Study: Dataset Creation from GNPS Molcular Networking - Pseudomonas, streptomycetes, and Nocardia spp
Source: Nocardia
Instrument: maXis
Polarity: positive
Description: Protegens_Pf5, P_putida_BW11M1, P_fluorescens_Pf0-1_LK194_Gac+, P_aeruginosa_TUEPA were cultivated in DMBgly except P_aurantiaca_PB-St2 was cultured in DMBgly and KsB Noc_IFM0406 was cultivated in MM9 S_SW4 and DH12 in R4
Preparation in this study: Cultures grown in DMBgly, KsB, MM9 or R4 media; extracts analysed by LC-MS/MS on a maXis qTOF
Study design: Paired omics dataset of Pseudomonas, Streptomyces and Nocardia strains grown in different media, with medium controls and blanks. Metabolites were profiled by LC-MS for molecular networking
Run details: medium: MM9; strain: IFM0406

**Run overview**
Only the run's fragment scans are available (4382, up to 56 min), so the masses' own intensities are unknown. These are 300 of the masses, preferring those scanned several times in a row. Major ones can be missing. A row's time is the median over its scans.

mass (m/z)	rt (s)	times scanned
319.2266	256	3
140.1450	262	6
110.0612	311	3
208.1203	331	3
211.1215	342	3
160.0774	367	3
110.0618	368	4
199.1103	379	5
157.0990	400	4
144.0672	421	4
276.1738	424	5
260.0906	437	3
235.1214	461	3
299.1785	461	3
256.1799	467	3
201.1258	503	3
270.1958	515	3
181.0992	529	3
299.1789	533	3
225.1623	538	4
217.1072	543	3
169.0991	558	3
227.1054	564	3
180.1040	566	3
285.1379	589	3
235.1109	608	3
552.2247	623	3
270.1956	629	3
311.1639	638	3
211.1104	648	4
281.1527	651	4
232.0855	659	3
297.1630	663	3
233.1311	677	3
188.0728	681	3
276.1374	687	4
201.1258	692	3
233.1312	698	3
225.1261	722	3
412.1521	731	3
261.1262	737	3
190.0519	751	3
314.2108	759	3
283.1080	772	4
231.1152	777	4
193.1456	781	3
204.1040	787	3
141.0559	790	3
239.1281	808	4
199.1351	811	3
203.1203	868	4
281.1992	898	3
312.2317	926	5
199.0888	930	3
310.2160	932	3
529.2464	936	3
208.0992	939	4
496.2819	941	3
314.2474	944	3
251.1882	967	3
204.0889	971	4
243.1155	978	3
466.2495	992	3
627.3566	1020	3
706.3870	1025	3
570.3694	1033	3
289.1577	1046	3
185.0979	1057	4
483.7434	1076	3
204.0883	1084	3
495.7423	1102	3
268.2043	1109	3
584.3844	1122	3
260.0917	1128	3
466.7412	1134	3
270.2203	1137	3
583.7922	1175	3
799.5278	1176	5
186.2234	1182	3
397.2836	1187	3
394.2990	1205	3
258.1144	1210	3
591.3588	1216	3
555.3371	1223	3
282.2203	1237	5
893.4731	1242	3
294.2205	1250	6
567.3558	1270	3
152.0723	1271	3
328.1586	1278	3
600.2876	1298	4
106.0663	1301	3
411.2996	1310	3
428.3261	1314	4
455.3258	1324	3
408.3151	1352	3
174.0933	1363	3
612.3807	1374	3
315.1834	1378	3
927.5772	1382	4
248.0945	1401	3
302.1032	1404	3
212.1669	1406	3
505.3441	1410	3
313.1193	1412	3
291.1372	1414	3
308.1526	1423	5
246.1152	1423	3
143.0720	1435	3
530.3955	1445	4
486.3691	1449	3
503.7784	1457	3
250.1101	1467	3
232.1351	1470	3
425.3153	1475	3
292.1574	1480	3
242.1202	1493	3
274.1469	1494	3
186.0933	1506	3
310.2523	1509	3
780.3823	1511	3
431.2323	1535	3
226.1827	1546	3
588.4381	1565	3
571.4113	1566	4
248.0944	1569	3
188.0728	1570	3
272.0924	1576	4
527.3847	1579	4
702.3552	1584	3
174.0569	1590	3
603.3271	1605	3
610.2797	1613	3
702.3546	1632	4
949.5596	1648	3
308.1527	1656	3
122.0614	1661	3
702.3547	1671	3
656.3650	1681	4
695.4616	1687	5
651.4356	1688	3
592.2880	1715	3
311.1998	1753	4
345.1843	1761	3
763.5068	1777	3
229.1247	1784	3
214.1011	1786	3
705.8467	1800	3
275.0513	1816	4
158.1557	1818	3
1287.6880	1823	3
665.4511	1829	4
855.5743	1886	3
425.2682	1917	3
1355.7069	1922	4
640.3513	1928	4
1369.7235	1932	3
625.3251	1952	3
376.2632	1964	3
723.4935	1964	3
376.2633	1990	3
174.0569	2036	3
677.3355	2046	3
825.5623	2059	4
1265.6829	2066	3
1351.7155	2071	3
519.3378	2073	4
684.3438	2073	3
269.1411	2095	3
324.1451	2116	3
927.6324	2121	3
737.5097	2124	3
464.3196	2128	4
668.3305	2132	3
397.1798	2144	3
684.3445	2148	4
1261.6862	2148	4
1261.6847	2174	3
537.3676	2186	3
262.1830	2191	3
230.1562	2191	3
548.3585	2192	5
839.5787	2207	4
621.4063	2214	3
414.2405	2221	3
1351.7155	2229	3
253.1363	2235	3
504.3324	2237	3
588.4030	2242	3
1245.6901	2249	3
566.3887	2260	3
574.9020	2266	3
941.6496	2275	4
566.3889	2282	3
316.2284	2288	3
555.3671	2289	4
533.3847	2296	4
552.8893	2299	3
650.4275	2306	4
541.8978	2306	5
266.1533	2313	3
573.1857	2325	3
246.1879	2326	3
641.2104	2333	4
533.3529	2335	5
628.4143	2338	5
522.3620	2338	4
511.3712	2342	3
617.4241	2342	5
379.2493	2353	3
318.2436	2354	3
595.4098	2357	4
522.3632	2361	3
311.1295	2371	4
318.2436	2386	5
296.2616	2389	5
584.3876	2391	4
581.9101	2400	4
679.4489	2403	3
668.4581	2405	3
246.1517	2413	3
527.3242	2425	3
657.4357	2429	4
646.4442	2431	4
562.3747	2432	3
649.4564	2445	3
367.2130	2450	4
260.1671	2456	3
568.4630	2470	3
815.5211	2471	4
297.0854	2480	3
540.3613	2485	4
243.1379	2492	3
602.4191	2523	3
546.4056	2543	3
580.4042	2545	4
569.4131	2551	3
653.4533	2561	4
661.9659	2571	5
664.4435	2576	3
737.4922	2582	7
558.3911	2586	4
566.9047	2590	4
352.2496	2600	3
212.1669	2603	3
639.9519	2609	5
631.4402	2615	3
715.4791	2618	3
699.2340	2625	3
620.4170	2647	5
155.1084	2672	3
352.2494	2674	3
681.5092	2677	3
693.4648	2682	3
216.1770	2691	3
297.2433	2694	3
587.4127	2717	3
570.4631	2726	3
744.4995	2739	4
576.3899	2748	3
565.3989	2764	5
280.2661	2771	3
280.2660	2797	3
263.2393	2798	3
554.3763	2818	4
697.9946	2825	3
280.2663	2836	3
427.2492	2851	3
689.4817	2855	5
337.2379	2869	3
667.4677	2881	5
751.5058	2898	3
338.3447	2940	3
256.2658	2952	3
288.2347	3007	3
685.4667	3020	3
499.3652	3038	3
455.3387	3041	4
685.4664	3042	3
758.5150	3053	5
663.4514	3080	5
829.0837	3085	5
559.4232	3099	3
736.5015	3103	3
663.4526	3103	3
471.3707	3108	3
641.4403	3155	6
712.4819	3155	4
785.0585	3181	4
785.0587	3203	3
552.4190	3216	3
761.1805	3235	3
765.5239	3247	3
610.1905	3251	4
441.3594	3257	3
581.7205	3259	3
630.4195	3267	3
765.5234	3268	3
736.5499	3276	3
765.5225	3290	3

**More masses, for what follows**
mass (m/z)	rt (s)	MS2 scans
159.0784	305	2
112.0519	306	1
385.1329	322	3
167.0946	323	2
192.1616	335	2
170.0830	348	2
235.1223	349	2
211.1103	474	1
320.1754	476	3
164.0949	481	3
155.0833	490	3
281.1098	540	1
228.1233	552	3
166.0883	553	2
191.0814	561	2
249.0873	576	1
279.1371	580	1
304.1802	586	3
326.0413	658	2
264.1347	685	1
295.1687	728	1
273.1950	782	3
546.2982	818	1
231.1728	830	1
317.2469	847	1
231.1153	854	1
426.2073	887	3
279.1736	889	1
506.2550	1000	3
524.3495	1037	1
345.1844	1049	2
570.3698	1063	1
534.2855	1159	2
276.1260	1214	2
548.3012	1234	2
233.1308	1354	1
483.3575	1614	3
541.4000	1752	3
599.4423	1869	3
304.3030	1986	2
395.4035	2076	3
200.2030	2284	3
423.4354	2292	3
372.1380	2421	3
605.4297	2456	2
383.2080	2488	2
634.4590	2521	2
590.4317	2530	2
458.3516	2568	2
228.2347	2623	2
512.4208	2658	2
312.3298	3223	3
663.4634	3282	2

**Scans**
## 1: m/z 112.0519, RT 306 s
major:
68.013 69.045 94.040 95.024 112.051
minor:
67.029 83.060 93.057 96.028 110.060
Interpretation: Putatively Cytosine (C4H5N3O, [M+H]+): Nc1ccnc(=O)[nH]1.
Assigned peaks: 67.029: C3H3N2+ (loss of CH3NO); 68.013: C3H2NO+ (loss of CH4N2); 69.045: C3H5N2+ (loss of HNCO); 94.040: C4H4N3+ (loss of H2O); 95.024: C4H3N2O+ (loss of NH3); 112.051: C4H6N3O+ (precursor)

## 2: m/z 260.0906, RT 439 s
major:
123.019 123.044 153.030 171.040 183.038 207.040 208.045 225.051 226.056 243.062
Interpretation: [M+H]+ of C9H13N3O6; best candidate, uncertain: Pyrazofurin, NC(=O)c1n[nH]c(C2OC(CO)C(O)C2O)c1O.
Structure candidates for C9H13N3O6 [M+H]+, most likely first: Pyrazofurin, NC(=O)c1n[nH]c(C2OC(CO)C(O)C2O)c1O, p=0.61; none of these, p=0.39
Assigned peaks: 123.019: C5H3N2O2+; 123.044: C7H7O2+; 153.030: C6H5N2O3+; 171.040: C6H7N2O4+ (loss of C3H7NO2); 207.040: C9H7N2O4+ (loss of 2 H2O + NH3); 225.051: C9H9N2O5+ (loss of H2O + NH3); 243.062: C9H11N2O6+ (loss of NH3)

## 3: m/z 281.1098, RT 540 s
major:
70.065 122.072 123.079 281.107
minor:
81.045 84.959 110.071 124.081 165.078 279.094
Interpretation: [M+H]+ of C12H16N4O2S; best candidate, uncertain: Cc1ncc(Cn2c(C)c(CCO)sc2=O)c(N)n1.
Structure candidates for C12H16N4O2S [M+H]+, most likely first: Cc1ncc(Cn2c(C)c(CCO)sc2=O)c(N)n1, p=0.62; none of these, p=0.38
Assigned peaks: 70.065: C4H8N+; 81.045: C4H5N2+; 110.071: C5H8N3+; 122.072: C6H8N3+; 123.079: C6H9N3+•; 165.078: C7H9N4O+; 281.107: C12H17N4O2S+ (precursor)

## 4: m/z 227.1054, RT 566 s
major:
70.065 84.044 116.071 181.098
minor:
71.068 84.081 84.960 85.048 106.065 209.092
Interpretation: Tentatively PyroGlu-Pro, O=C1CCC(C(=O)N2CCCC2C(=O)O)N1 or a related isomer (C10H14N2O4, [M+H]+). Likely class: Carboxylic acids and derivatives.
Assigned peaks: 70.065: C4H8N+; 84.044: C4H6NO+; 84.081: C5H10N+; 106.065: C7H8N+; 116.071: C5H10NO2+; 181.098: C9H13N2O2+ (loss of CH2O2); 209.092: C10H13N2O3+ (loss of H2O)

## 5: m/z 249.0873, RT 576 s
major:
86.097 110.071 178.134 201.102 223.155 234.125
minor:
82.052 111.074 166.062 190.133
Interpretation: Tentatively Cyclo(Pro-Glu), O=C(O)CCC1NC(=O)C2CCCN2C1=O or a related isomer (C10H14N2O4, [M+Na]+). Another ion of the same compound would help confirm this.
Assigned peaks: 86.097: C5H12N+

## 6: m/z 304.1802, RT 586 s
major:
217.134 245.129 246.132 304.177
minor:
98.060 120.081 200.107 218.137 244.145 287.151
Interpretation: Tentatively N=C(N)NCCCC1NC(=O)C(Cc2ccccc2)NC1=O or a related isomer (C15H21N5O2, [M+H]+). Likely class: Carboxylic acids and derivatives.
Structure candidates for C15H21N5O2 [M+H]+, most likely first: N=C(N)NCCCC1NC(=O)C(Cc2ccccc2)NC1=O, p=0.44; none of these, p=0.56
Assigned peaks: 98.060: C5H8NO+; 200.107: C13H14NO+; 217.134: C13H17N2O+ (loss of C2H5N3O); 245.129: C14H17N2O2+ (loss of CH5N3); 287.151: C15H19N4O2+ (loss of NH3); 304.177: C15H22N5O2+ (precursor)

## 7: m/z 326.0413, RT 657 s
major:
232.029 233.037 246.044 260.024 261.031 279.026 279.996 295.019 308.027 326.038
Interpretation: [M+H]+ of C11H11N5O3S2, probably Urothion, CSc1c(C(O)CO)sc2nc3nc(N)[nH]c(=O)c3nc12. Likely class: Pteridines and derivatives.
Structure candidates for C11H11N5O3S2 [M+H]+, most likely first: Urothion, CSc1c(C(O)CO)sc2nc3nc(N)[nH]c(=O)c3nc12, p=0.76; none of these, p=0.24
Assigned peaks: 232.029: C9H6N5OS+ (loss of C2H6O2S); 246.044: C10H8N5OS+ (loss of CH4O2S); 260.024: C10H6N5O2S+; 261.031: C10H7N5O2S+•; 279.026: C10H9N5OS2+•; 279.996: C9H6N5O2S2+ (loss of C2H6O); 295.019: C10H9N5O2S2+•; 308.027: C11H10N5O2S2+ (loss of H2O); 326.038: C11H12N5O3S2+ (precursor)

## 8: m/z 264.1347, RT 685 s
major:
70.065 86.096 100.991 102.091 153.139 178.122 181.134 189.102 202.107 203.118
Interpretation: Tentatively CC(C)CC1NC(=O)C(CCC(N)=O)NC1=O or a related isomer (C11H19N3O3, [M+Na]+). Another ion of the same compound would help confirm this.
Assigned peaks: 70.065: C4H8N+; 86.096: C5H12N+; 102.091: C5H12NO+; 153.139: C9H17N2+; 178.122: C11H16NO+ (loss of H3N2NaO2); 181.134: C10H17N2O+ (loss of CH2NNaO2); 189.102: C11H13N2O+; 202.107: C10H15N2NaO+•

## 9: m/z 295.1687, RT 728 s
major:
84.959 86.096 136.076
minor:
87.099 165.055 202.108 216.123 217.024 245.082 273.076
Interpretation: Tentatively H-Leu-Tyr-OH, CC(C)CC(N)C(=O)NC(Cc1ccc(O)cc1)C(=O)O or a related isomer (C15H22N2O4, [M+H]+).
Assigned peaks: 86.096: C5H12N+; 136.076: C8H10NO+; 165.055: C9H9O3+; 202.108: C9H16NO4+ (loss of C6H7N); 216.123: C10H18NO4+ (loss of C5H5N)

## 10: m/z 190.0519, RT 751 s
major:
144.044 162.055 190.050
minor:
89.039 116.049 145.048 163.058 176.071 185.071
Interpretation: [M+H]+ of C10H7NO3, probably Kynurenic acid, O=C(O)c1cc(=O)c2ccccc2[nH]1.
Structure candidates for C10H7NO3 [M+H]+, most likely first: Kynurenic acid, O=C(O)c1cc(=O)c2ccccc2[nH]1, p=0.79; 8-hydroxy-2-quinolinecarboxylic acid, O=C(O)c1ccc2cccc(O)c2n1, p=0.05; none of these, p=0.16
Assigned peaks: 116.049: C8H6N+ (loss of C2H2O3); 144.044: C9H6NO+ (loss of CH2O2); 162.055: C9H8NO2+ (loss of CO); 190.050: C10H8NO3+ (precursor)

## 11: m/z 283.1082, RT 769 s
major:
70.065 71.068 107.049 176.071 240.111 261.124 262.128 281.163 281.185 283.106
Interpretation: [M+Na]+ of C14H16N2O3: cyclo(tyrosyl-prolyl), O=C1NC(Cc2ccc(O)cc2)C(=O)N2CCCC12, or an isomer much like it. Likely class: Carboxylic acids and derivatives. Another ion of the same compound would help confirm this.
Assigned peaks: 70.065: C4H8N+; 107.049: C7H7O+; 176.071: C10H10NO2+; 283.106: C14H16N2NaO3+ (precursor)

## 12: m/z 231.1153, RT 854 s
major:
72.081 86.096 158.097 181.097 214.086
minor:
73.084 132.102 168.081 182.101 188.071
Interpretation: [M+H]+ of C13H14N2O2, probably Tetrahydroharman-3-carboxylic acid, CC1NC(C(=O)O)Cc2c1[nH]c1ccccc21.
Structure candidates for C13H14N2O2 [M+H]+, most likely first: Tetrahydroharman-3-carboxylic acid, CC1NC(C(=O)O)Cc2c1[nH]c1ccccc21, p=0.74; CC1c2c([nH]c3ccccc23)CNC1C(=O)O, p=0.04; none of these, p=0.22
Assigned peaks: 72.081: C4H10N+; 158.097: C11H12N+ (loss of C2H3NO2); 168.081: C12H10N+ (loss of CH5NO2); 181.097: C9H13N2O2+ (loss of C4H2); 188.071: C11H10NO2+ (loss of C2H5N); 214.086: C13H12NO2+ (loss of NH3)

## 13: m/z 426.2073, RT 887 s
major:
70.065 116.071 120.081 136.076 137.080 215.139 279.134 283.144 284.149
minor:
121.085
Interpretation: Likely Phe-Tyr-Pro, NC(Cc1ccccc1)C(=O)NC(Cc1ccc(O)cc1)C(=O)N1CCCC1C(=O)O or a close isomer (C23H27N3O5, [M+H]+). Likely class: Carboxylic acids and derivatives.
Assigned peaks: 70.065: C4H8N+; 116.071: C5H10NO2+; 120.081: C8H10N+; 136.076: C8H10NO+; 215.139: C10H19N2O3+; 279.134: C14H19N2O4+; 283.144: C17H19N2O2+

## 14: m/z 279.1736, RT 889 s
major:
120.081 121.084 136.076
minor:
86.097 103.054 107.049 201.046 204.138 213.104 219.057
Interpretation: Tentatively Phenylalanylisoleucine, CCC(C)C(NC(=O)C(N)Cc1ccccc1)C(=O)O or a related isomer (C15H22N2O3, [M+H]+).
Structure candidates for C15H22N2O3 [M+H]+, most likely first: Phenylalanylisoleucine, CCC(C)C(NC(=O)C(N)Cc1ccccc1)C(=O)O, p=0.15; H-Phe-Leu-OH, CC(C)CC(NC(=O)C(N)Cc1ccccc1)C(=O)O, p=0.11; none of these, p=0.74
Assigned peaks: 86.097: C5H12N+; 107.049: C7H7O+; 120.081: C8H10N+; 136.076: C8H10NO+; 204.138: C13H18NO+ (loss of C2H5NO2)

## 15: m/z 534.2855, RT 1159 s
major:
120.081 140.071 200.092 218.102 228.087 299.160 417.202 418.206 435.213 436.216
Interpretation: Tentatively CC(=O)OC1CCN(C(=O)C(N)C(C)C)C1C(CC(=O)O)OC(=O)C(Cc1ccccc1)NC(=O)C(C)C or a related isomer (C27H39N3O8, [M+H]+).
Structure candidates for C27H39N3O8 [M+H]+, most likely first: CC(=O)OC1CCN(C(=O)C(N)C(C)C)C1C(CC(=O)O)OC(=O)C(Cc1ccccc1)NC(=O)C(C)C, p=0.40; none of these, p=0.60
Assigned peaks: 120.081: C8H10N+; 140.071: C7H10NO2+; 200.092: C9H14NO4+; 218.102: C9H16NO5+; 228.087: C10H14NO5+; 299.160: C14H23N2O5+; 417.202: C22H29N2O6+; 435.213: C22H31N2O7+ (loss of C5H9NO)

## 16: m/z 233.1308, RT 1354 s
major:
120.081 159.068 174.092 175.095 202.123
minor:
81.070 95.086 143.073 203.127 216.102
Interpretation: Formula C13H16N2O2, ion [M+H]+. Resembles Melatonin (COc1ccc2[nH]cc(CCNC(C)=O)c2c1) but not peak for peak; possibly an isomer. The spectrum does not separate it from Aminoglutethimide (CCC1(c2ccc(N)cc2)CCC(=O)NC1=O).
Assigned peaks: 159.068: C10H9NO+•; 174.092: C11H12NO+ (loss of C2H5NO); 216.102: C13H14NO2+ (loss of NH3)

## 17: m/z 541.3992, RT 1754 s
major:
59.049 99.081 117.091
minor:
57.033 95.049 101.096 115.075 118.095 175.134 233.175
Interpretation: Neutral formula C27H56O10 ([M+H]+); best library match PPG (9), SMILES CC(O)COC(C)COC(C)COC(C)COC(C)COC(C)COC(C)COC(C)COC(C)CO.
Assigned peaks: 57.033: C3H5O+; 59.049: C3H7O+; 99.081: C6H11O+; 101.096: C6H13O+; 115.075: C6H11O2+; 117.091: C6H13O2+; 175.134: C9H19O3+; 233.175: C12H25O4+

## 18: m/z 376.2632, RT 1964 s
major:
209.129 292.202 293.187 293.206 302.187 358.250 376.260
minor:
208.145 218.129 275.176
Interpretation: [M+H]+ of C21H33N3O3; best candidate, uncertain: CC(C)(C)C(=O)Nc1cc(NC(=O)C(C)(C)C)cc(NC(=O)C(C)(C)C)c1.
Structure candidates for C21H33N3O3 [M+H]+, most likely first: CC(C)(C)C(=O)Nc1cc(NC(=O)C(C)(C)C)cc(NC(=O)C(C)(C)C)c1, p=0.66; CC(C)CC(=O)Nc1cc(NC(=O)C(C)(C)C)cc(NC(=O)C(C)(C)C)c1, p=0.04; none of these, p=0.30
Assigned peaks: 208.145: C11H18N3O+; 209.129: C11H17N2O2+; 218.129: C12H16N3O+; 275.176: C16H23N2O2+; 292.202: C16H26N3O2+ (loss of C5H8O); 293.187: C16H25N2O3+ (loss of C5H9N); 302.187: C17H24N3O2+ (loss of C4H10O); 358.250: C21H32N3O2+ (loss of H2O); 376.260: C21H34N3O3+ (precursor)

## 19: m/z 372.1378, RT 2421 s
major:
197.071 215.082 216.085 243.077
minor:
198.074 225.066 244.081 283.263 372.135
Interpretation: Tentatively COc1ccc2[nH]cc(C(=O)c3nccc4c3[nH]c3ccc(OC)cc34)c2c1 or a related isomer (C22H17N3O3, [M+H]+). Likely class: Harmala alkaloids.
Structure candidates for C22H17N3O3 [M+H]+, most likely first: COc1ccc2[nH]cc(C(=O)c3nccc4c3[nH]c3ccc(OC)cc34)c2c1, p=0.41; Trigonostemine B, COc1ccc2c(C(=O)c3nccc4c3[nH]c3cc(OC)ccc34)c[nH]c2c1, p=0.10; none of these, p=0.49
Assigned peaks: 197.071: C12H9N2O+; 215.082: C12H11N2O2+; 243.077: C13H11N2O3+; 372.135: C22H18N3O3+ (precursor)

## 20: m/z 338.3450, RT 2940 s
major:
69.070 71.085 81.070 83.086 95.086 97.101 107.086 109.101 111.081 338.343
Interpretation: Tentative: FA 22:1 amide (C22H43NO, [M+H]+).
Assigned peaks: 69.070: C5H9+; 71.085: C5H11+; 81.070: C6H9+; 83.086: C6H11+; 95.086: C7H11+; 97.101: C7H13+; 107.086: C8H11+; 109.101: C8H13+; 111.081: C7H11O+; 338.343: C22H44NO+ (precursor)

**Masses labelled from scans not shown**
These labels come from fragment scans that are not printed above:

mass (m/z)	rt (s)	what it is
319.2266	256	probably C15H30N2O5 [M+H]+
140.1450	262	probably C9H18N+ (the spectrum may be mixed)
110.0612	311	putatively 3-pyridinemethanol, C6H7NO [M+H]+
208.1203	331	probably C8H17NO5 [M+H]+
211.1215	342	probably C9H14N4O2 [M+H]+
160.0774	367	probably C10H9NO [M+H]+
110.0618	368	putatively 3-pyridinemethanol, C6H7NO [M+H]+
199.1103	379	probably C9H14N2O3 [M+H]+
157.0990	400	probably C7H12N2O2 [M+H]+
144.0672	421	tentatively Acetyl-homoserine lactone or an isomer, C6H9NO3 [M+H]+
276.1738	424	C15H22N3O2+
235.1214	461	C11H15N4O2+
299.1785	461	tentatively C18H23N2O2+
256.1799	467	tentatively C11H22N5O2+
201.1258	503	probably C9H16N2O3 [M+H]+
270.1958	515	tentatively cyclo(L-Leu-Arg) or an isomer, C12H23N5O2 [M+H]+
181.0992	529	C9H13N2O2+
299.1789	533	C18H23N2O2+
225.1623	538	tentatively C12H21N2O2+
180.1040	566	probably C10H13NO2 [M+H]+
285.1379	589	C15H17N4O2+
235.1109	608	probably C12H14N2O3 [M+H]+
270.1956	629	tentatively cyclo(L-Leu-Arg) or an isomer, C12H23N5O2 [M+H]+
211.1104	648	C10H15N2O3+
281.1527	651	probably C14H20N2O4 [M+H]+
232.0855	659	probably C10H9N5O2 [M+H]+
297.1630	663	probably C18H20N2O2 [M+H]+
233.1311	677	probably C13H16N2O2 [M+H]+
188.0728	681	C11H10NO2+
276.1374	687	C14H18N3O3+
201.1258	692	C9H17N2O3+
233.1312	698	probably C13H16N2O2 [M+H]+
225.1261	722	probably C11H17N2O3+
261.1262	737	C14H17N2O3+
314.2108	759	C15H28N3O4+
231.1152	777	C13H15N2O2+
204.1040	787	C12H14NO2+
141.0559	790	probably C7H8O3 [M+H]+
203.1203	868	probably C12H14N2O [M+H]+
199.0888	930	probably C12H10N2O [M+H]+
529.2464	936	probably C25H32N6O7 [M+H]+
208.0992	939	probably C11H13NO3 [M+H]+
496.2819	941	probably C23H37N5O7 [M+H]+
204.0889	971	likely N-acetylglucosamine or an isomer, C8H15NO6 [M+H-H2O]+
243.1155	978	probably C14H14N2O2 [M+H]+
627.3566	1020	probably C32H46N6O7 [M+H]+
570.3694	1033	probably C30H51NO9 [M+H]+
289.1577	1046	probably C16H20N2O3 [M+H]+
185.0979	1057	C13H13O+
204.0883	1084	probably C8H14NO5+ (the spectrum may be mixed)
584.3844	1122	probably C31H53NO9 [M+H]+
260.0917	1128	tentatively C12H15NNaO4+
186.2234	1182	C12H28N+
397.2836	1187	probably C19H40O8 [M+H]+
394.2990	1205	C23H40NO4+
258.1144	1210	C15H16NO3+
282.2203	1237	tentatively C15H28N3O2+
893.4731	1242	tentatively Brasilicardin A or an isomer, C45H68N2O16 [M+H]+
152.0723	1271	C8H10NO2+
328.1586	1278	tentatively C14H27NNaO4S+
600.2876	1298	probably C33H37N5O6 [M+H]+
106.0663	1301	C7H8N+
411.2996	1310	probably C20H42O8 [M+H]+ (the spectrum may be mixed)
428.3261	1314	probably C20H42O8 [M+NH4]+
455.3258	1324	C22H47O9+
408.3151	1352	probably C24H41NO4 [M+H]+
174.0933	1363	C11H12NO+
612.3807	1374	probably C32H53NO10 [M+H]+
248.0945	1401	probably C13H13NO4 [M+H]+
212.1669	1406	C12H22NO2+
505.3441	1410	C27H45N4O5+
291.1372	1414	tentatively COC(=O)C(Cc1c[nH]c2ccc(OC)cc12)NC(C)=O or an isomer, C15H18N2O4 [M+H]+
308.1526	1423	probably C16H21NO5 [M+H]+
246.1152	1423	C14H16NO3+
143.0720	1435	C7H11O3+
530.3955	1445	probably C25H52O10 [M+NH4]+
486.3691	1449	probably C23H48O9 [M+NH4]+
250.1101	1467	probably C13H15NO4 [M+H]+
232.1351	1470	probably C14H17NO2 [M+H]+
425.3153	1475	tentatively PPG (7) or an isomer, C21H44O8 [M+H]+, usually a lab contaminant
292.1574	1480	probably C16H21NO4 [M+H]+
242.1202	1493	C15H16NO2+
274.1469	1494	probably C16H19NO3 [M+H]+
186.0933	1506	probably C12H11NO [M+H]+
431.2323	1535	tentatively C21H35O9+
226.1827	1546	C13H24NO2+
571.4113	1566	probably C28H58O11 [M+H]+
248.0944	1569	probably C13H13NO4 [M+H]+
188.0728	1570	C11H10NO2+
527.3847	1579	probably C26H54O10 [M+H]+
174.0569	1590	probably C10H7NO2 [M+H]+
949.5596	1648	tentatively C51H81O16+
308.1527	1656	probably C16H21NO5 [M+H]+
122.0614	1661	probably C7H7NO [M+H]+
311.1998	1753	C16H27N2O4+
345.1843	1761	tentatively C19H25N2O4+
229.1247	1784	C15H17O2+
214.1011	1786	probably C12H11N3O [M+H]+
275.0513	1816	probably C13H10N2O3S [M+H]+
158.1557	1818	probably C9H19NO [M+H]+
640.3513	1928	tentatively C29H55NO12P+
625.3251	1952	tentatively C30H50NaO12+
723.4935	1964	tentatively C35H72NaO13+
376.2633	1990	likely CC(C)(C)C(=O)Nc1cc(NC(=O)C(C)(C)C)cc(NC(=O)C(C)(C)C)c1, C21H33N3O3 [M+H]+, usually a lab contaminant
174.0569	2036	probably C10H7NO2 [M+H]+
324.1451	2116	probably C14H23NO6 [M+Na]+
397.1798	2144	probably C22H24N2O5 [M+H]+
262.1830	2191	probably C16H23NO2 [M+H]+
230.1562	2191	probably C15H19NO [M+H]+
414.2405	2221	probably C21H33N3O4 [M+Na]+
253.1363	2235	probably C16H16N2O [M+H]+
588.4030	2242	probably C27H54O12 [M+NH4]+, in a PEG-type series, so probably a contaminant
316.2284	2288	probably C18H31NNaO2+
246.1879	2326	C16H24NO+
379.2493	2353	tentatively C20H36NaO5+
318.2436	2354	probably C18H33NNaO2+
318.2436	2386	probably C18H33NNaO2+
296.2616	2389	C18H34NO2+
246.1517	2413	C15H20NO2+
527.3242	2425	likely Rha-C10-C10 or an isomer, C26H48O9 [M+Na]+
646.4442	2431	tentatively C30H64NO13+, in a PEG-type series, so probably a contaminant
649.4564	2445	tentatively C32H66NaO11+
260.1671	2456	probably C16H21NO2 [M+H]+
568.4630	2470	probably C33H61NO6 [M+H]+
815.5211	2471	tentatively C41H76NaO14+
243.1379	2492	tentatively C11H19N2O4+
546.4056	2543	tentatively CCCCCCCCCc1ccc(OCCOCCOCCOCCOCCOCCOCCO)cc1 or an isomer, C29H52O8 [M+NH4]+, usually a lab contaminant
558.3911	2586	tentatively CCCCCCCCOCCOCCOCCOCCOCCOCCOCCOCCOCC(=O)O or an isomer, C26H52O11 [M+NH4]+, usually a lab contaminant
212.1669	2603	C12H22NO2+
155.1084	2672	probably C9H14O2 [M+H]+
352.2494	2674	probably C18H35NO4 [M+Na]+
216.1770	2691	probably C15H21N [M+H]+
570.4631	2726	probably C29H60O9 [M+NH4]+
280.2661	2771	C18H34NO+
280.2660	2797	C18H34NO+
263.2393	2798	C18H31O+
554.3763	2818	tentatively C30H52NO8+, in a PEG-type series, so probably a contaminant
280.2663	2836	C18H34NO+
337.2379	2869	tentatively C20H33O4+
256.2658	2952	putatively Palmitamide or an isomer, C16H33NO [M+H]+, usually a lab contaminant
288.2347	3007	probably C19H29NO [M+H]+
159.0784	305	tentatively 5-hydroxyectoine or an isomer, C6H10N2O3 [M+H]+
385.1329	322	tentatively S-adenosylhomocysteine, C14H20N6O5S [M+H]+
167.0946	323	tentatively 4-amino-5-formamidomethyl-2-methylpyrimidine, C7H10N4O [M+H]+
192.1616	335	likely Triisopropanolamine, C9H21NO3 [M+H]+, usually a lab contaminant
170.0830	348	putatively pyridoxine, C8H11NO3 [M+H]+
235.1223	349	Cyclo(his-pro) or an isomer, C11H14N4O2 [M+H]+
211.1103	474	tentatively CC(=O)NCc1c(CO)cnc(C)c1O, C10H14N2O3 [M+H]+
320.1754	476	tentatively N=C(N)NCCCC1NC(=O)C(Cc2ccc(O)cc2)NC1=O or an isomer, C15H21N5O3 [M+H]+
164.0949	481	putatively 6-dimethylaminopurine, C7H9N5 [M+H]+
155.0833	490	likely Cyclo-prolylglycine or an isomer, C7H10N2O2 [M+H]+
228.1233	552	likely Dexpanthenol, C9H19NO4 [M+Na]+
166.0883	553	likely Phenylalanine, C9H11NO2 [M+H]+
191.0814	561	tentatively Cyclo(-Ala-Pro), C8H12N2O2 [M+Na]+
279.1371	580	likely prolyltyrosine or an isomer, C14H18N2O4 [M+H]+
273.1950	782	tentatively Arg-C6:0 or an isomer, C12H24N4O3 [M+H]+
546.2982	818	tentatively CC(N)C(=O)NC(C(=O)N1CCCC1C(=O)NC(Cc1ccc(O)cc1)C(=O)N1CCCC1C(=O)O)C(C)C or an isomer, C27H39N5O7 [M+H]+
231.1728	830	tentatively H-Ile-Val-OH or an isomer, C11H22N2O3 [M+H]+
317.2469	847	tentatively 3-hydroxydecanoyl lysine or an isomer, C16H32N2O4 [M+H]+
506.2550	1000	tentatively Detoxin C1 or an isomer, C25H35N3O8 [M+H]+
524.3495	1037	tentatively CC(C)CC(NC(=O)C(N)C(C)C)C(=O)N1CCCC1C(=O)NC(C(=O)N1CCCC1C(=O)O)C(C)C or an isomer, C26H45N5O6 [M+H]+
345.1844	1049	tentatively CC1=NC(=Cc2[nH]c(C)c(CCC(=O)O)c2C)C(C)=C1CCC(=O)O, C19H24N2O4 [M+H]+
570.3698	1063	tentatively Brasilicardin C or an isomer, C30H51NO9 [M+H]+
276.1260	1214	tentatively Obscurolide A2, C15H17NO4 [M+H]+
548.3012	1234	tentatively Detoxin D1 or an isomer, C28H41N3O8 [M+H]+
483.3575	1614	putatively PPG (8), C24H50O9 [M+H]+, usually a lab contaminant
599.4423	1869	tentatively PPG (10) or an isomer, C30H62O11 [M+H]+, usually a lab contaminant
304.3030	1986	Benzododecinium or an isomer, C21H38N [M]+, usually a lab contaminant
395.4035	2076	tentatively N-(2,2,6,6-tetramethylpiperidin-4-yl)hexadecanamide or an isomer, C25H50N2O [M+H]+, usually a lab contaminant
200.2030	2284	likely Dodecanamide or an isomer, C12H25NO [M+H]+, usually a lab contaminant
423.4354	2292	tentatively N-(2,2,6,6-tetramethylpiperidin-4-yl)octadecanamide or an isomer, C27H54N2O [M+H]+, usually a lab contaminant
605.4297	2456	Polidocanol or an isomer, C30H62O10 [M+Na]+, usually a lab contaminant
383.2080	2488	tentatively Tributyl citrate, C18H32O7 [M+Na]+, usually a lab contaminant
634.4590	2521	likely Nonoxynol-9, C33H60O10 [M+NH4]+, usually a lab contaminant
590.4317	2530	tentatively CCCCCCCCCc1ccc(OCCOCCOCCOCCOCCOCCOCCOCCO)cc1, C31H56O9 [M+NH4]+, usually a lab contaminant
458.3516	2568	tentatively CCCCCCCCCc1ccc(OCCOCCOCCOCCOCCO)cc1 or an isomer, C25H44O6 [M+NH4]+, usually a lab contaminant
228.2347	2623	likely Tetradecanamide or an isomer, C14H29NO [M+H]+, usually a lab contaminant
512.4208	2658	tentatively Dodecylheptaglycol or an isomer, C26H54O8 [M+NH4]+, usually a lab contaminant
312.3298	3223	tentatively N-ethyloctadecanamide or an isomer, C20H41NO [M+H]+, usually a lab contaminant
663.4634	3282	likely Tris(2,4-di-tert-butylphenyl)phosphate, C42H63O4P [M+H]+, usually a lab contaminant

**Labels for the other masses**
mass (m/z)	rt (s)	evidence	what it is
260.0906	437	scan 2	tentatively Pyrazofurin, C9H13N3O6 [M+H]+
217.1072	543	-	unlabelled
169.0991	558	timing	probably [M+H]+ of the molecule that gives 191.0814 (tentatively Cyclo(-Ala-Pro))
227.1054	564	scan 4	tentatively PyroGlu-Pro or an isomer, C10H14N2O4 [M+H]+
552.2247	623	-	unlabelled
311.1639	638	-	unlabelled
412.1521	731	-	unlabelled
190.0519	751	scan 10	likely Kynurenic acid, C10H7NO3 [M+H]+
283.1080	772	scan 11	likely cyclo(tyrosyl-prolyl) or an isomer, C14H16N2O3 [M+Na]+
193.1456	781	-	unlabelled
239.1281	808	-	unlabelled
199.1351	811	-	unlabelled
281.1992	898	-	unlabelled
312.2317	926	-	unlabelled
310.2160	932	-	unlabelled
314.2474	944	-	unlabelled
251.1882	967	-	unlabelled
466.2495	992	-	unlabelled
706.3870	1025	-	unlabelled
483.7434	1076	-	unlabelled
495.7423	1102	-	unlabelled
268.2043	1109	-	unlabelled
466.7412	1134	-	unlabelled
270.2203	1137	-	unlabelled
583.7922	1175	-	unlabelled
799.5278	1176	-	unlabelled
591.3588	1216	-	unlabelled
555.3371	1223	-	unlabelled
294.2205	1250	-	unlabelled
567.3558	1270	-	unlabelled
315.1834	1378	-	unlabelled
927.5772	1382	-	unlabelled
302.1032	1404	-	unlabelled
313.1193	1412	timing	probably [M+Na]+ of the molecule that gives 291.1372 (tentatively COC(=O)C(Cc1c[nH]c2ccc(OC)cc12)NC(C)=O or an isomer)
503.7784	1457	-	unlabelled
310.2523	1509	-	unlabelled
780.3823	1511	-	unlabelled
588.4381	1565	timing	probably [M+NH4]+ of the molecule that gives 571.4113 (C28H58O11)
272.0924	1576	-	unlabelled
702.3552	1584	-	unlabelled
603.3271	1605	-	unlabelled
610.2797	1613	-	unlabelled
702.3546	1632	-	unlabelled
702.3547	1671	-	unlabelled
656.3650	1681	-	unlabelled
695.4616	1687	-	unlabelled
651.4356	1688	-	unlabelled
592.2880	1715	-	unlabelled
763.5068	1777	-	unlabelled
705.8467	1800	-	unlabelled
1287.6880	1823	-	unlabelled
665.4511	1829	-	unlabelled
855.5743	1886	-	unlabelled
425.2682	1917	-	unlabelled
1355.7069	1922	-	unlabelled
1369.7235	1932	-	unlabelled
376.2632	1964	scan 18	tentatively CC(C)(C)C(=O)Nc1cc(NC(=O)C(C)(C)C)cc(NC(=O)C(C)(C)C)c1, C21H33N3O3 [M+H]+, usually a lab contaminant
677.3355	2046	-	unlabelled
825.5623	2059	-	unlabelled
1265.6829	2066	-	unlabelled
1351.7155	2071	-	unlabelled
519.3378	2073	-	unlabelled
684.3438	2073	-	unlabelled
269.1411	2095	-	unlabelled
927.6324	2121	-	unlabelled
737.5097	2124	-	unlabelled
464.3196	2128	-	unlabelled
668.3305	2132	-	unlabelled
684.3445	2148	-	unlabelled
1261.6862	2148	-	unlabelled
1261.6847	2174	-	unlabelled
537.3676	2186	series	likely a PEG-type polymer or detergent, one of a series 44.026 Da apart in neutral mass
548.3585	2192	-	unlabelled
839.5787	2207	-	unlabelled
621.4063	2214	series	likely a PEG-type polymer or detergent, one of a series 44.026 Da apart in neutral mass
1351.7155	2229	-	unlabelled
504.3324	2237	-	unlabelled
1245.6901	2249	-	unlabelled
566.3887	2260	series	likely a PEG-type polymer or detergent, one of a series 44.026 Da apart in neutral mass
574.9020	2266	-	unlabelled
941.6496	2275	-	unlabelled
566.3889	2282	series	likely a PEG-type polymer or detergent, one of a series 44.026 Da apart in neutral mass
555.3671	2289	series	likely a PEG-type polymer or detergent, one of a series 44.026 Da apart in neutral mass
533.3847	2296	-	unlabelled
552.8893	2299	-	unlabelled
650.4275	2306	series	likely a PEG-type polymer or detergent, one of a series 44.026 Da apart in neutral mass
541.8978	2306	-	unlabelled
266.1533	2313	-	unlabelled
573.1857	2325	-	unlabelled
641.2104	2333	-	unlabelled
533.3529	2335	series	likely a PEG-type polymer or detergent, one of a series 44.026 Da apart in neutral mass
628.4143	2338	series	likely a PEG-type polymer or detergent, one of a series 44.026 Da apart in neutral mass
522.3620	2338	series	likely a PEG-type polymer or detergent, one of a series 44.026 Da apart in neutral mass
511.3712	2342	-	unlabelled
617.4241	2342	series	likely a PEG-type polymer or detergent, one of a series 44.026 Da apart in neutral mass
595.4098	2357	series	likely a PEG-type polymer or detergent, one of a series 44.026 Da apart in neutral mass
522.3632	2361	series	likely a PEG-type polymer or detergent, one of a series 44.026 Da apart in neutral mass
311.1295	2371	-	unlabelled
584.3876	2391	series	likely a PEG-type polymer or detergent, one of a series 44.026 Da apart in neutral mass
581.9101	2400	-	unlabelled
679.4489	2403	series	likely a PEG-type polymer or detergent, one of a series 44.026 Da apart in neutral mass
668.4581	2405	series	likely a PEG-type polymer or detergent, one of a series 44.026 Da apart in neutral mass
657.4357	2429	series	likely a PEG-type polymer or detergent, one of a series 44.026 Da apart in neutral mass
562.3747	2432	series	likely a PEG-type polymer or detergent, one of a series 44.026 Da apart in neutral mass
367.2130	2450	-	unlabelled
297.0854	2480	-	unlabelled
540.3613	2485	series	likely a PEG-type polymer or detergent, one of a series 44.026 Da apart in neutral mass
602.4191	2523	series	likely a PEG-type polymer or detergent, one of a series 44.026 Da apart in neutral mass
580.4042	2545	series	likely a PEG-type polymer or detergent, one of a series 44.026 Da apart in neutral mass
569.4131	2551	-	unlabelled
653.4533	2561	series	likely a PEG-type polymer or detergent, one of a series 44.026 Da apart in neutral mass
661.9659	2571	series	likely a PEG-type polymer or detergent, one of a series 44.026 Da apart in neutral mass
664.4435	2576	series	likely a PEG-type polymer or detergent, one of a series 44.026 Da apart in neutral mass
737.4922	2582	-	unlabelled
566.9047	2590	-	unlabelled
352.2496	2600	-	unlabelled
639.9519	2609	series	likely a PEG-type polymer or detergent, one of a series 44.026 Da apart in neutral mass
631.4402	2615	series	likely a PEG-type polymer or detergent, one of a series 44.026 Da apart in neutral mass
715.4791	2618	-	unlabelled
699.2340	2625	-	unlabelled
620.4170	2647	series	likely a PEG-type polymer or detergent, one of a series 44.026 Da apart in neutral mass
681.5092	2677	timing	probably [2M+Na]+ of the molecule that gives 352.2494 (C18H35NO4)
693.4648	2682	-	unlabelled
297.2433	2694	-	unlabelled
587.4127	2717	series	likely a PEG-type polymer or detergent, one of a series 44.026 Da apart in neutral mass
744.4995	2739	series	likely a PEG-type polymer or detergent, one of a series 44.026 Da apart in neutral mass
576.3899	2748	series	likely a PEG-type polymer or detergent, one of a series 44.026 Da apart in neutral mass
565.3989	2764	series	likely a PEG-type polymer or detergent, one of a series 44.026 Da apart in neutral mass
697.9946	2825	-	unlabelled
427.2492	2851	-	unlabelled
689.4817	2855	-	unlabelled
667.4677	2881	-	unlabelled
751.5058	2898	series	likely a PEG-type polymer or detergent, one of a series 44.026 Da apart in neutral mass
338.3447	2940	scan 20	tentatively FA 22:1 amide or an isomer, C22H43NO [M+H]+, usually a lab contaminant
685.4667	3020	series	likely a PEG-type polymer or detergent, one of a series 44.026 Da apart in neutral mass
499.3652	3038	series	likely a PEG-type polymer or detergent, one of a series 44.026 Da apart in neutral mass
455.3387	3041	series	likely a PEG-type polymer or detergent, one of a series 44.026 Da apart in neutral mass
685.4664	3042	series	likely a PEG-type polymer or detergent, one of a series 44.026 Da apart in neutral mass
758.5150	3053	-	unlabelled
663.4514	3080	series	likely a PEG-type polymer or detergent, one of a series 44.026 Da apart in neutral mass
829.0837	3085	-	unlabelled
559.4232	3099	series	likely a PEG-type polymer or detergent, one of a series 44.026 Da apart in neutral mass
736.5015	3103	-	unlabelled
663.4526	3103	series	likely a PEG-type polymer or detergent, one of a series 44.026 Da apart in neutral mass
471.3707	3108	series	likely a PEG-type polymer or detergent, one of a series 44.026 Da apart in neutral mass
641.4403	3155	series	likely a PEG-type polymer or detergent, one of a series 44.026 Da apart in neutral mass
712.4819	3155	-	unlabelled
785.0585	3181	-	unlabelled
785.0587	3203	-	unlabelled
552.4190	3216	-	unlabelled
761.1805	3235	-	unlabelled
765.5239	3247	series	likely a PEG-type polymer or detergent, one of a series 44.026 Da apart in neutral mass
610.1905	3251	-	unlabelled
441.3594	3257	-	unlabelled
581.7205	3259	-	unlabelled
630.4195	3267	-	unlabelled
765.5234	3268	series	likely a PEG-type polymer or detergent, one of a series 44.026 Da apart in neutral mass
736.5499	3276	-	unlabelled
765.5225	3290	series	likely a PEG-type polymer or detergent, one of a series 44.026 Da apart in neutral mass
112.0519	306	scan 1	putatively Cytosine, C4H5N3O [M+H]+
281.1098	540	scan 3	tentatively Cc1ncc(Cn2c(C)c(CCO)sc2=O)c(N)n1, C12H16N4O2S [M+H]+
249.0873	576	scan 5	tentatively Cyclo(Pro-Glu) or an isomer, C10H14N2O4 [M+Na]+
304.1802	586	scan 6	tentatively N=C(N)NCCCC1NC(=O)C(Cc2ccccc2)NC1=O or an isomer, C15H21N5O2 [M+H]+
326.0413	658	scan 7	likely Urothion, C11H11N5O3S2 [M+H]+
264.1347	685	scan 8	tentatively CC(C)CC1NC(=O)C(CCC(N)=O)NC1=O or an isomer, C11H19N3O3 [M+Na]+
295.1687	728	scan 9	tentatively H-Leu-Tyr-OH or an isomer, C15H22N2O4 [M+H]+
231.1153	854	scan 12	likely Tetrahydroharman-3-carboxylic acid, C13H14N2O2 [M+H]+
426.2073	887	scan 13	likely Phe-Tyr-Pro or an isomer, C23H27N3O5 [M+H]+
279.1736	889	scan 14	tentatively Phenylalanylisoleucine or an isomer, C15H22N2O3 [M+H]+
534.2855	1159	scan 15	tentatively CC(=O)OC1CCN(C(=O)C(N)C(C)C)C1C(CC(=O)O)OC(=O)C(Cc1ccccc1)NC(=O)C(C)C or an isomer, C27H39N3O8 [M+H]+
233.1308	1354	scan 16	tentatively Melatonin or an isomer, C13H16N2O2 [M+H]+
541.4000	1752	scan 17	putatively PPG (9), C27H56O10 [M+H]+, usually a lab contaminant
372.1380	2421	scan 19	tentatively COc1ccc2[nH]cc(C(=O)c3nccc4c3[nH]c3ccc(OC)cc34)c2c1 or an isomer, C22H17N3O3 [M+H]+

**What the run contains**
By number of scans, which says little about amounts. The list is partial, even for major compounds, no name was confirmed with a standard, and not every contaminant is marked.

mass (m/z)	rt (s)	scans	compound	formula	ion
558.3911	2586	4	tentatively CCCCCCCCOCCOCCOCCOCCOCCOCCOCCOCCOCC(=O)O or an isomer, usually a lab contaminant	C26H52O11	[M+NH4]+
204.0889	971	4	likely N-acetylglucosamine or an isomer	C8H15NO6	[M+H-H2O]+
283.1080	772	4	likely cyclo(tyrosyl-prolyl) or an isomer	C14H16N2O3	[M+Na]+
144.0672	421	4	tentatively Acetyl-homoserine lactone or an isomer	C6H9NO3	[M+H]+
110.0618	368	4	putatively 3-pyridinemethanol	C6H7NO	[M+H]+
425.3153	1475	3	tentatively PPG (7) or an isomer, usually a lab contaminant	C21H44O8	[M+H]+
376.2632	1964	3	tentatively CC(C)(C)C(=O)Nc1cc(NC(=O)C(C)(C)C)cc(NC(=O)C(C)(C)C)c1, usually a lab contaminant	C21H33N3O3	[M+H]+
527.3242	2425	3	likely Rha-C10-C10 or an isomer	C26H48O9	[M+Na]+
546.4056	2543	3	tentatively CCCCCCCCCc1ccc(OCCOCCOCCOCCOCCOCCOCCO)cc1 or an isomer, usually a lab contaminant	C29H52O8	[M+NH4]+
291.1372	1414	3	tentatively COC(=O)C(Cc1c[nH]c2ccc(OC)cc12)NC(C)=O or an isomer	C15H18N2O4	[M+H]+
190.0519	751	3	likely Kynurenic acid	C10H7NO3	[M+H]+
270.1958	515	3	tentatively cyclo(L-Leu-Arg) or an isomer	C12H23N5O2	[M+H]+
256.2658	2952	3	putatively Palmitamide or an isomer, usually a lab contaminant	C16H33NO	[M+H]+
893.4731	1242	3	tentatively Brasilicardin A or an isomer	C45H68N2O16	[M+H]+
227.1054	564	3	tentatively PyroGlu-Pro or an isomer	C10H14N2O4	[M+H]+
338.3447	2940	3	tentatively FA 22:1 amide or an isomer, usually a lab contaminant	C22H43NO	[M+H]+
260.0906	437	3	tentatively Pyrazofurin	C9H13N3O6	[M+H]+
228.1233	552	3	likely Dexpanthenol	C9H19NO4	[M+Na]+
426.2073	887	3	likely Phe-Tyr-Pro or an isomer	C23H27N3O5	[M+H]+
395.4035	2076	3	tentatively N-(2,2,6,6-tetramethylpiperidin-4-yl)hexadecanamide or an isomer, usually a lab contaminant	C25H50N2O	[M+H]+
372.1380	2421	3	tentatively COc1ccc2[nH]cc(C(=O)c3nccc4c3[nH]c3ccc(OC)cc34)c2c1 or an isomer	C22H17N3O3	[M+H]+
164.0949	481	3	putatively 6-dimethylaminopurine	C7H9N5	[M+H]+
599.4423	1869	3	tentatively PPG (10) or an isomer, usually a lab contaminant	C30H62O11	[M+H]+
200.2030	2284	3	likely Dodecanamide or an isomer, usually a lab contaminant	C12H25NO	[M+H]+
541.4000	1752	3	putatively PPG (9), usually a lab contaminant	C27H56O10	[M+H]+
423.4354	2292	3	tentatively N-(2,2,6,6-tetramethylpiperidin-4-yl)octadecanamide or an isomer, usually a lab contaminant	C27H54N2O	[M+H]+
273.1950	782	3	tentatively Arg-C6:0 or an isomer	C12H24N4O3	[M+H]+
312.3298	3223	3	tentatively N-ethyloctadecanamide or an isomer, usually a lab contaminant	C20H41NO	[M+H]+
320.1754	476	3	tentatively N=C(N)NCCCC1NC(=O)C(Cc2ccc(O)cc2)NC1=O or an isomer	C15H21N5O3	[M+H]+
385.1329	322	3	tentatively S-adenosylhomocysteine	C14H20N6O5S	[M+H]+
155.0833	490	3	likely Cyclo-prolylglycine or an isomer	C7H10N2O2	[M+H]+
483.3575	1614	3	putatively PPG (8), usually a lab contaminant	C24H50O9	[M+H]+
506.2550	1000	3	tentatively Detoxin C1 or an isomer	C25H35N3O8	[M+H]+
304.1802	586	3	tentatively N=C(N)NCCCC1NC(=O)C(Cc2ccccc2)NC1=O or an isomer	C15H21N5O2	[M+H]+
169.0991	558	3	tentatively Cyclo(-Ala-Pro)	C8H12N2O2	probably [M+H]+
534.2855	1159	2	tentatively CC(=O)OC1CCN(C(=O)C(N)C(C)C)C1C(CC(=O)O)OC(=O)C(Cc1ccccc1)NC(=O)C(C)C or an isomer	C27H39N3O8	[M+H]+
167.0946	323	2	tentatively 4-amino-5-formamidomethyl-2-methylpyrimidine	C7H10N4O	[M+H]+
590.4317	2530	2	tentatively CCCCCCCCCc1ccc(OCCOCCOCCOCCOCCOCCOCCOCCO)cc1, usually a lab contaminant	C31H56O9	[M+NH4]+
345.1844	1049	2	tentatively CC1=NC(=Cc2[nH]c(C)c(CCC(=O)O)c2C)C(C)=C1CCC(=O)O	C19H24N2O4	[M+H]+
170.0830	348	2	putatively pyridoxine	C8H11NO3	[M+H]+
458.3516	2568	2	tentatively CCCCCCCCCc1ccc(OCCOCCOCCOCCOCCO)cc1 or an isomer, usually a lab contaminant	C25H44O6	[M+NH4]+
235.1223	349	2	Cyclo(his-pro) or an isomer	C11H14N4O2	[M+H]+
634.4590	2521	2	likely Nonoxynol-9, usually a lab contaminant	C33H60O10	[M+NH4]+
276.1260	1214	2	tentatively Obscurolide A2	C15H17NO4	[M+H]+
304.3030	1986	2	Benzododecinium or an isomer, usually a lab contaminant	C21H38N	[M]+
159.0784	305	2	tentatively 5-hydroxyectoine or an isomer	C6H10N2O3	[M+H]+
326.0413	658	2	likely Urothion	C11H11N5O3S2	[M+H]+
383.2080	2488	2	tentatively Tributyl citrate, usually a lab contaminant	C18H32O7	[M+Na]+
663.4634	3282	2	likely Tris(2,4-di-tert-butylphenyl)phosphate, usually a lab contaminant	C42H63O4P	[M+H]+
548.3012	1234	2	tentatively Detoxin D1 or an isomer	C28H41N3O8	[M+H]+
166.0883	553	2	likely Phenylalanine	C9H11NO2	[M+H]+
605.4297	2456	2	Polidocanol or an isomer, usually a lab contaminant	C30H62O10	[M+Na]+
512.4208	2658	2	tentatively Dodecylheptaglycol or an isomer, usually a lab contaminant	C26H54O8	[M+NH4]+
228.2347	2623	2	likely Tetradecanamide or an isomer, usually a lab contaminant	C14H29NO	[M+H]+
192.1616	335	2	likely Triisopropanolamine, usually a lab contaminant	C9H21NO3	[M+H]+
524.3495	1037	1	tentatively CC(C)CC(NC(=O)C(N)C(C)C)C(=O)N1CCCC1C(=O)NC(C(=O)N1CCCC1C(=O)O)C(C)C or an isomer	C26H45N5O6	[M+H]+
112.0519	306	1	putatively Cytosine	C4H5N3O	[M+H]+
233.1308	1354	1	tentatively Melatonin or an isomer	C13H16N2O2	[M+H]+
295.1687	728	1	tentatively H-Leu-Tyr-OH or an isomer	C15H22N2O4	[M+H]+
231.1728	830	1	tentatively H-Ile-Val-OH or an isomer	C11H22N2O3	[M+H]+
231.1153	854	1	likely Tetrahydroharman-3-carboxylic acid	C13H14N2O2	[M+H]+
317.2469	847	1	tentatively 3-hydroxydecanoyl lysine or an isomer	C16H32N2O4	[M+H]+
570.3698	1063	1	tentatively Brasilicardin C or an isomer	C30H51NO9	[M+H]+
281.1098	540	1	tentatively Cc1ncc(Cn2c(C)c(CCO)sc2=O)c(N)n1	C12H16N4O2S	[M+H]+
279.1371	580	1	likely prolyltyrosine or an isomer	C14H18N2O4	[M+H]+
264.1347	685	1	tentatively CC(C)CC1NC(=O)C(CCC(N)=O)NC1=O or an isomer	C11H19N3O3	[M+Na]+
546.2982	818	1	tentatively CC(N)C(=O)NC(C(=O)N1CCCC1C(=O)NC(Cc1ccc(O)cc1)C(=O)N1CCCC1C(=O)O)C(C)C or an isomer	C27H39N5O7	[M+H]+
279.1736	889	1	tentatively Phenylalanylisoleucine or an isomer	C15H22N2O3	[M+H]+
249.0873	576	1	tentatively Cyclo(Pro-Glu) or an isomer	C10H14N2O4	[M+Na]+
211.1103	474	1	tentatively CC(=O)NCc1c(CO)cnc(C)c1O	C10H14N2O3	[M+H]+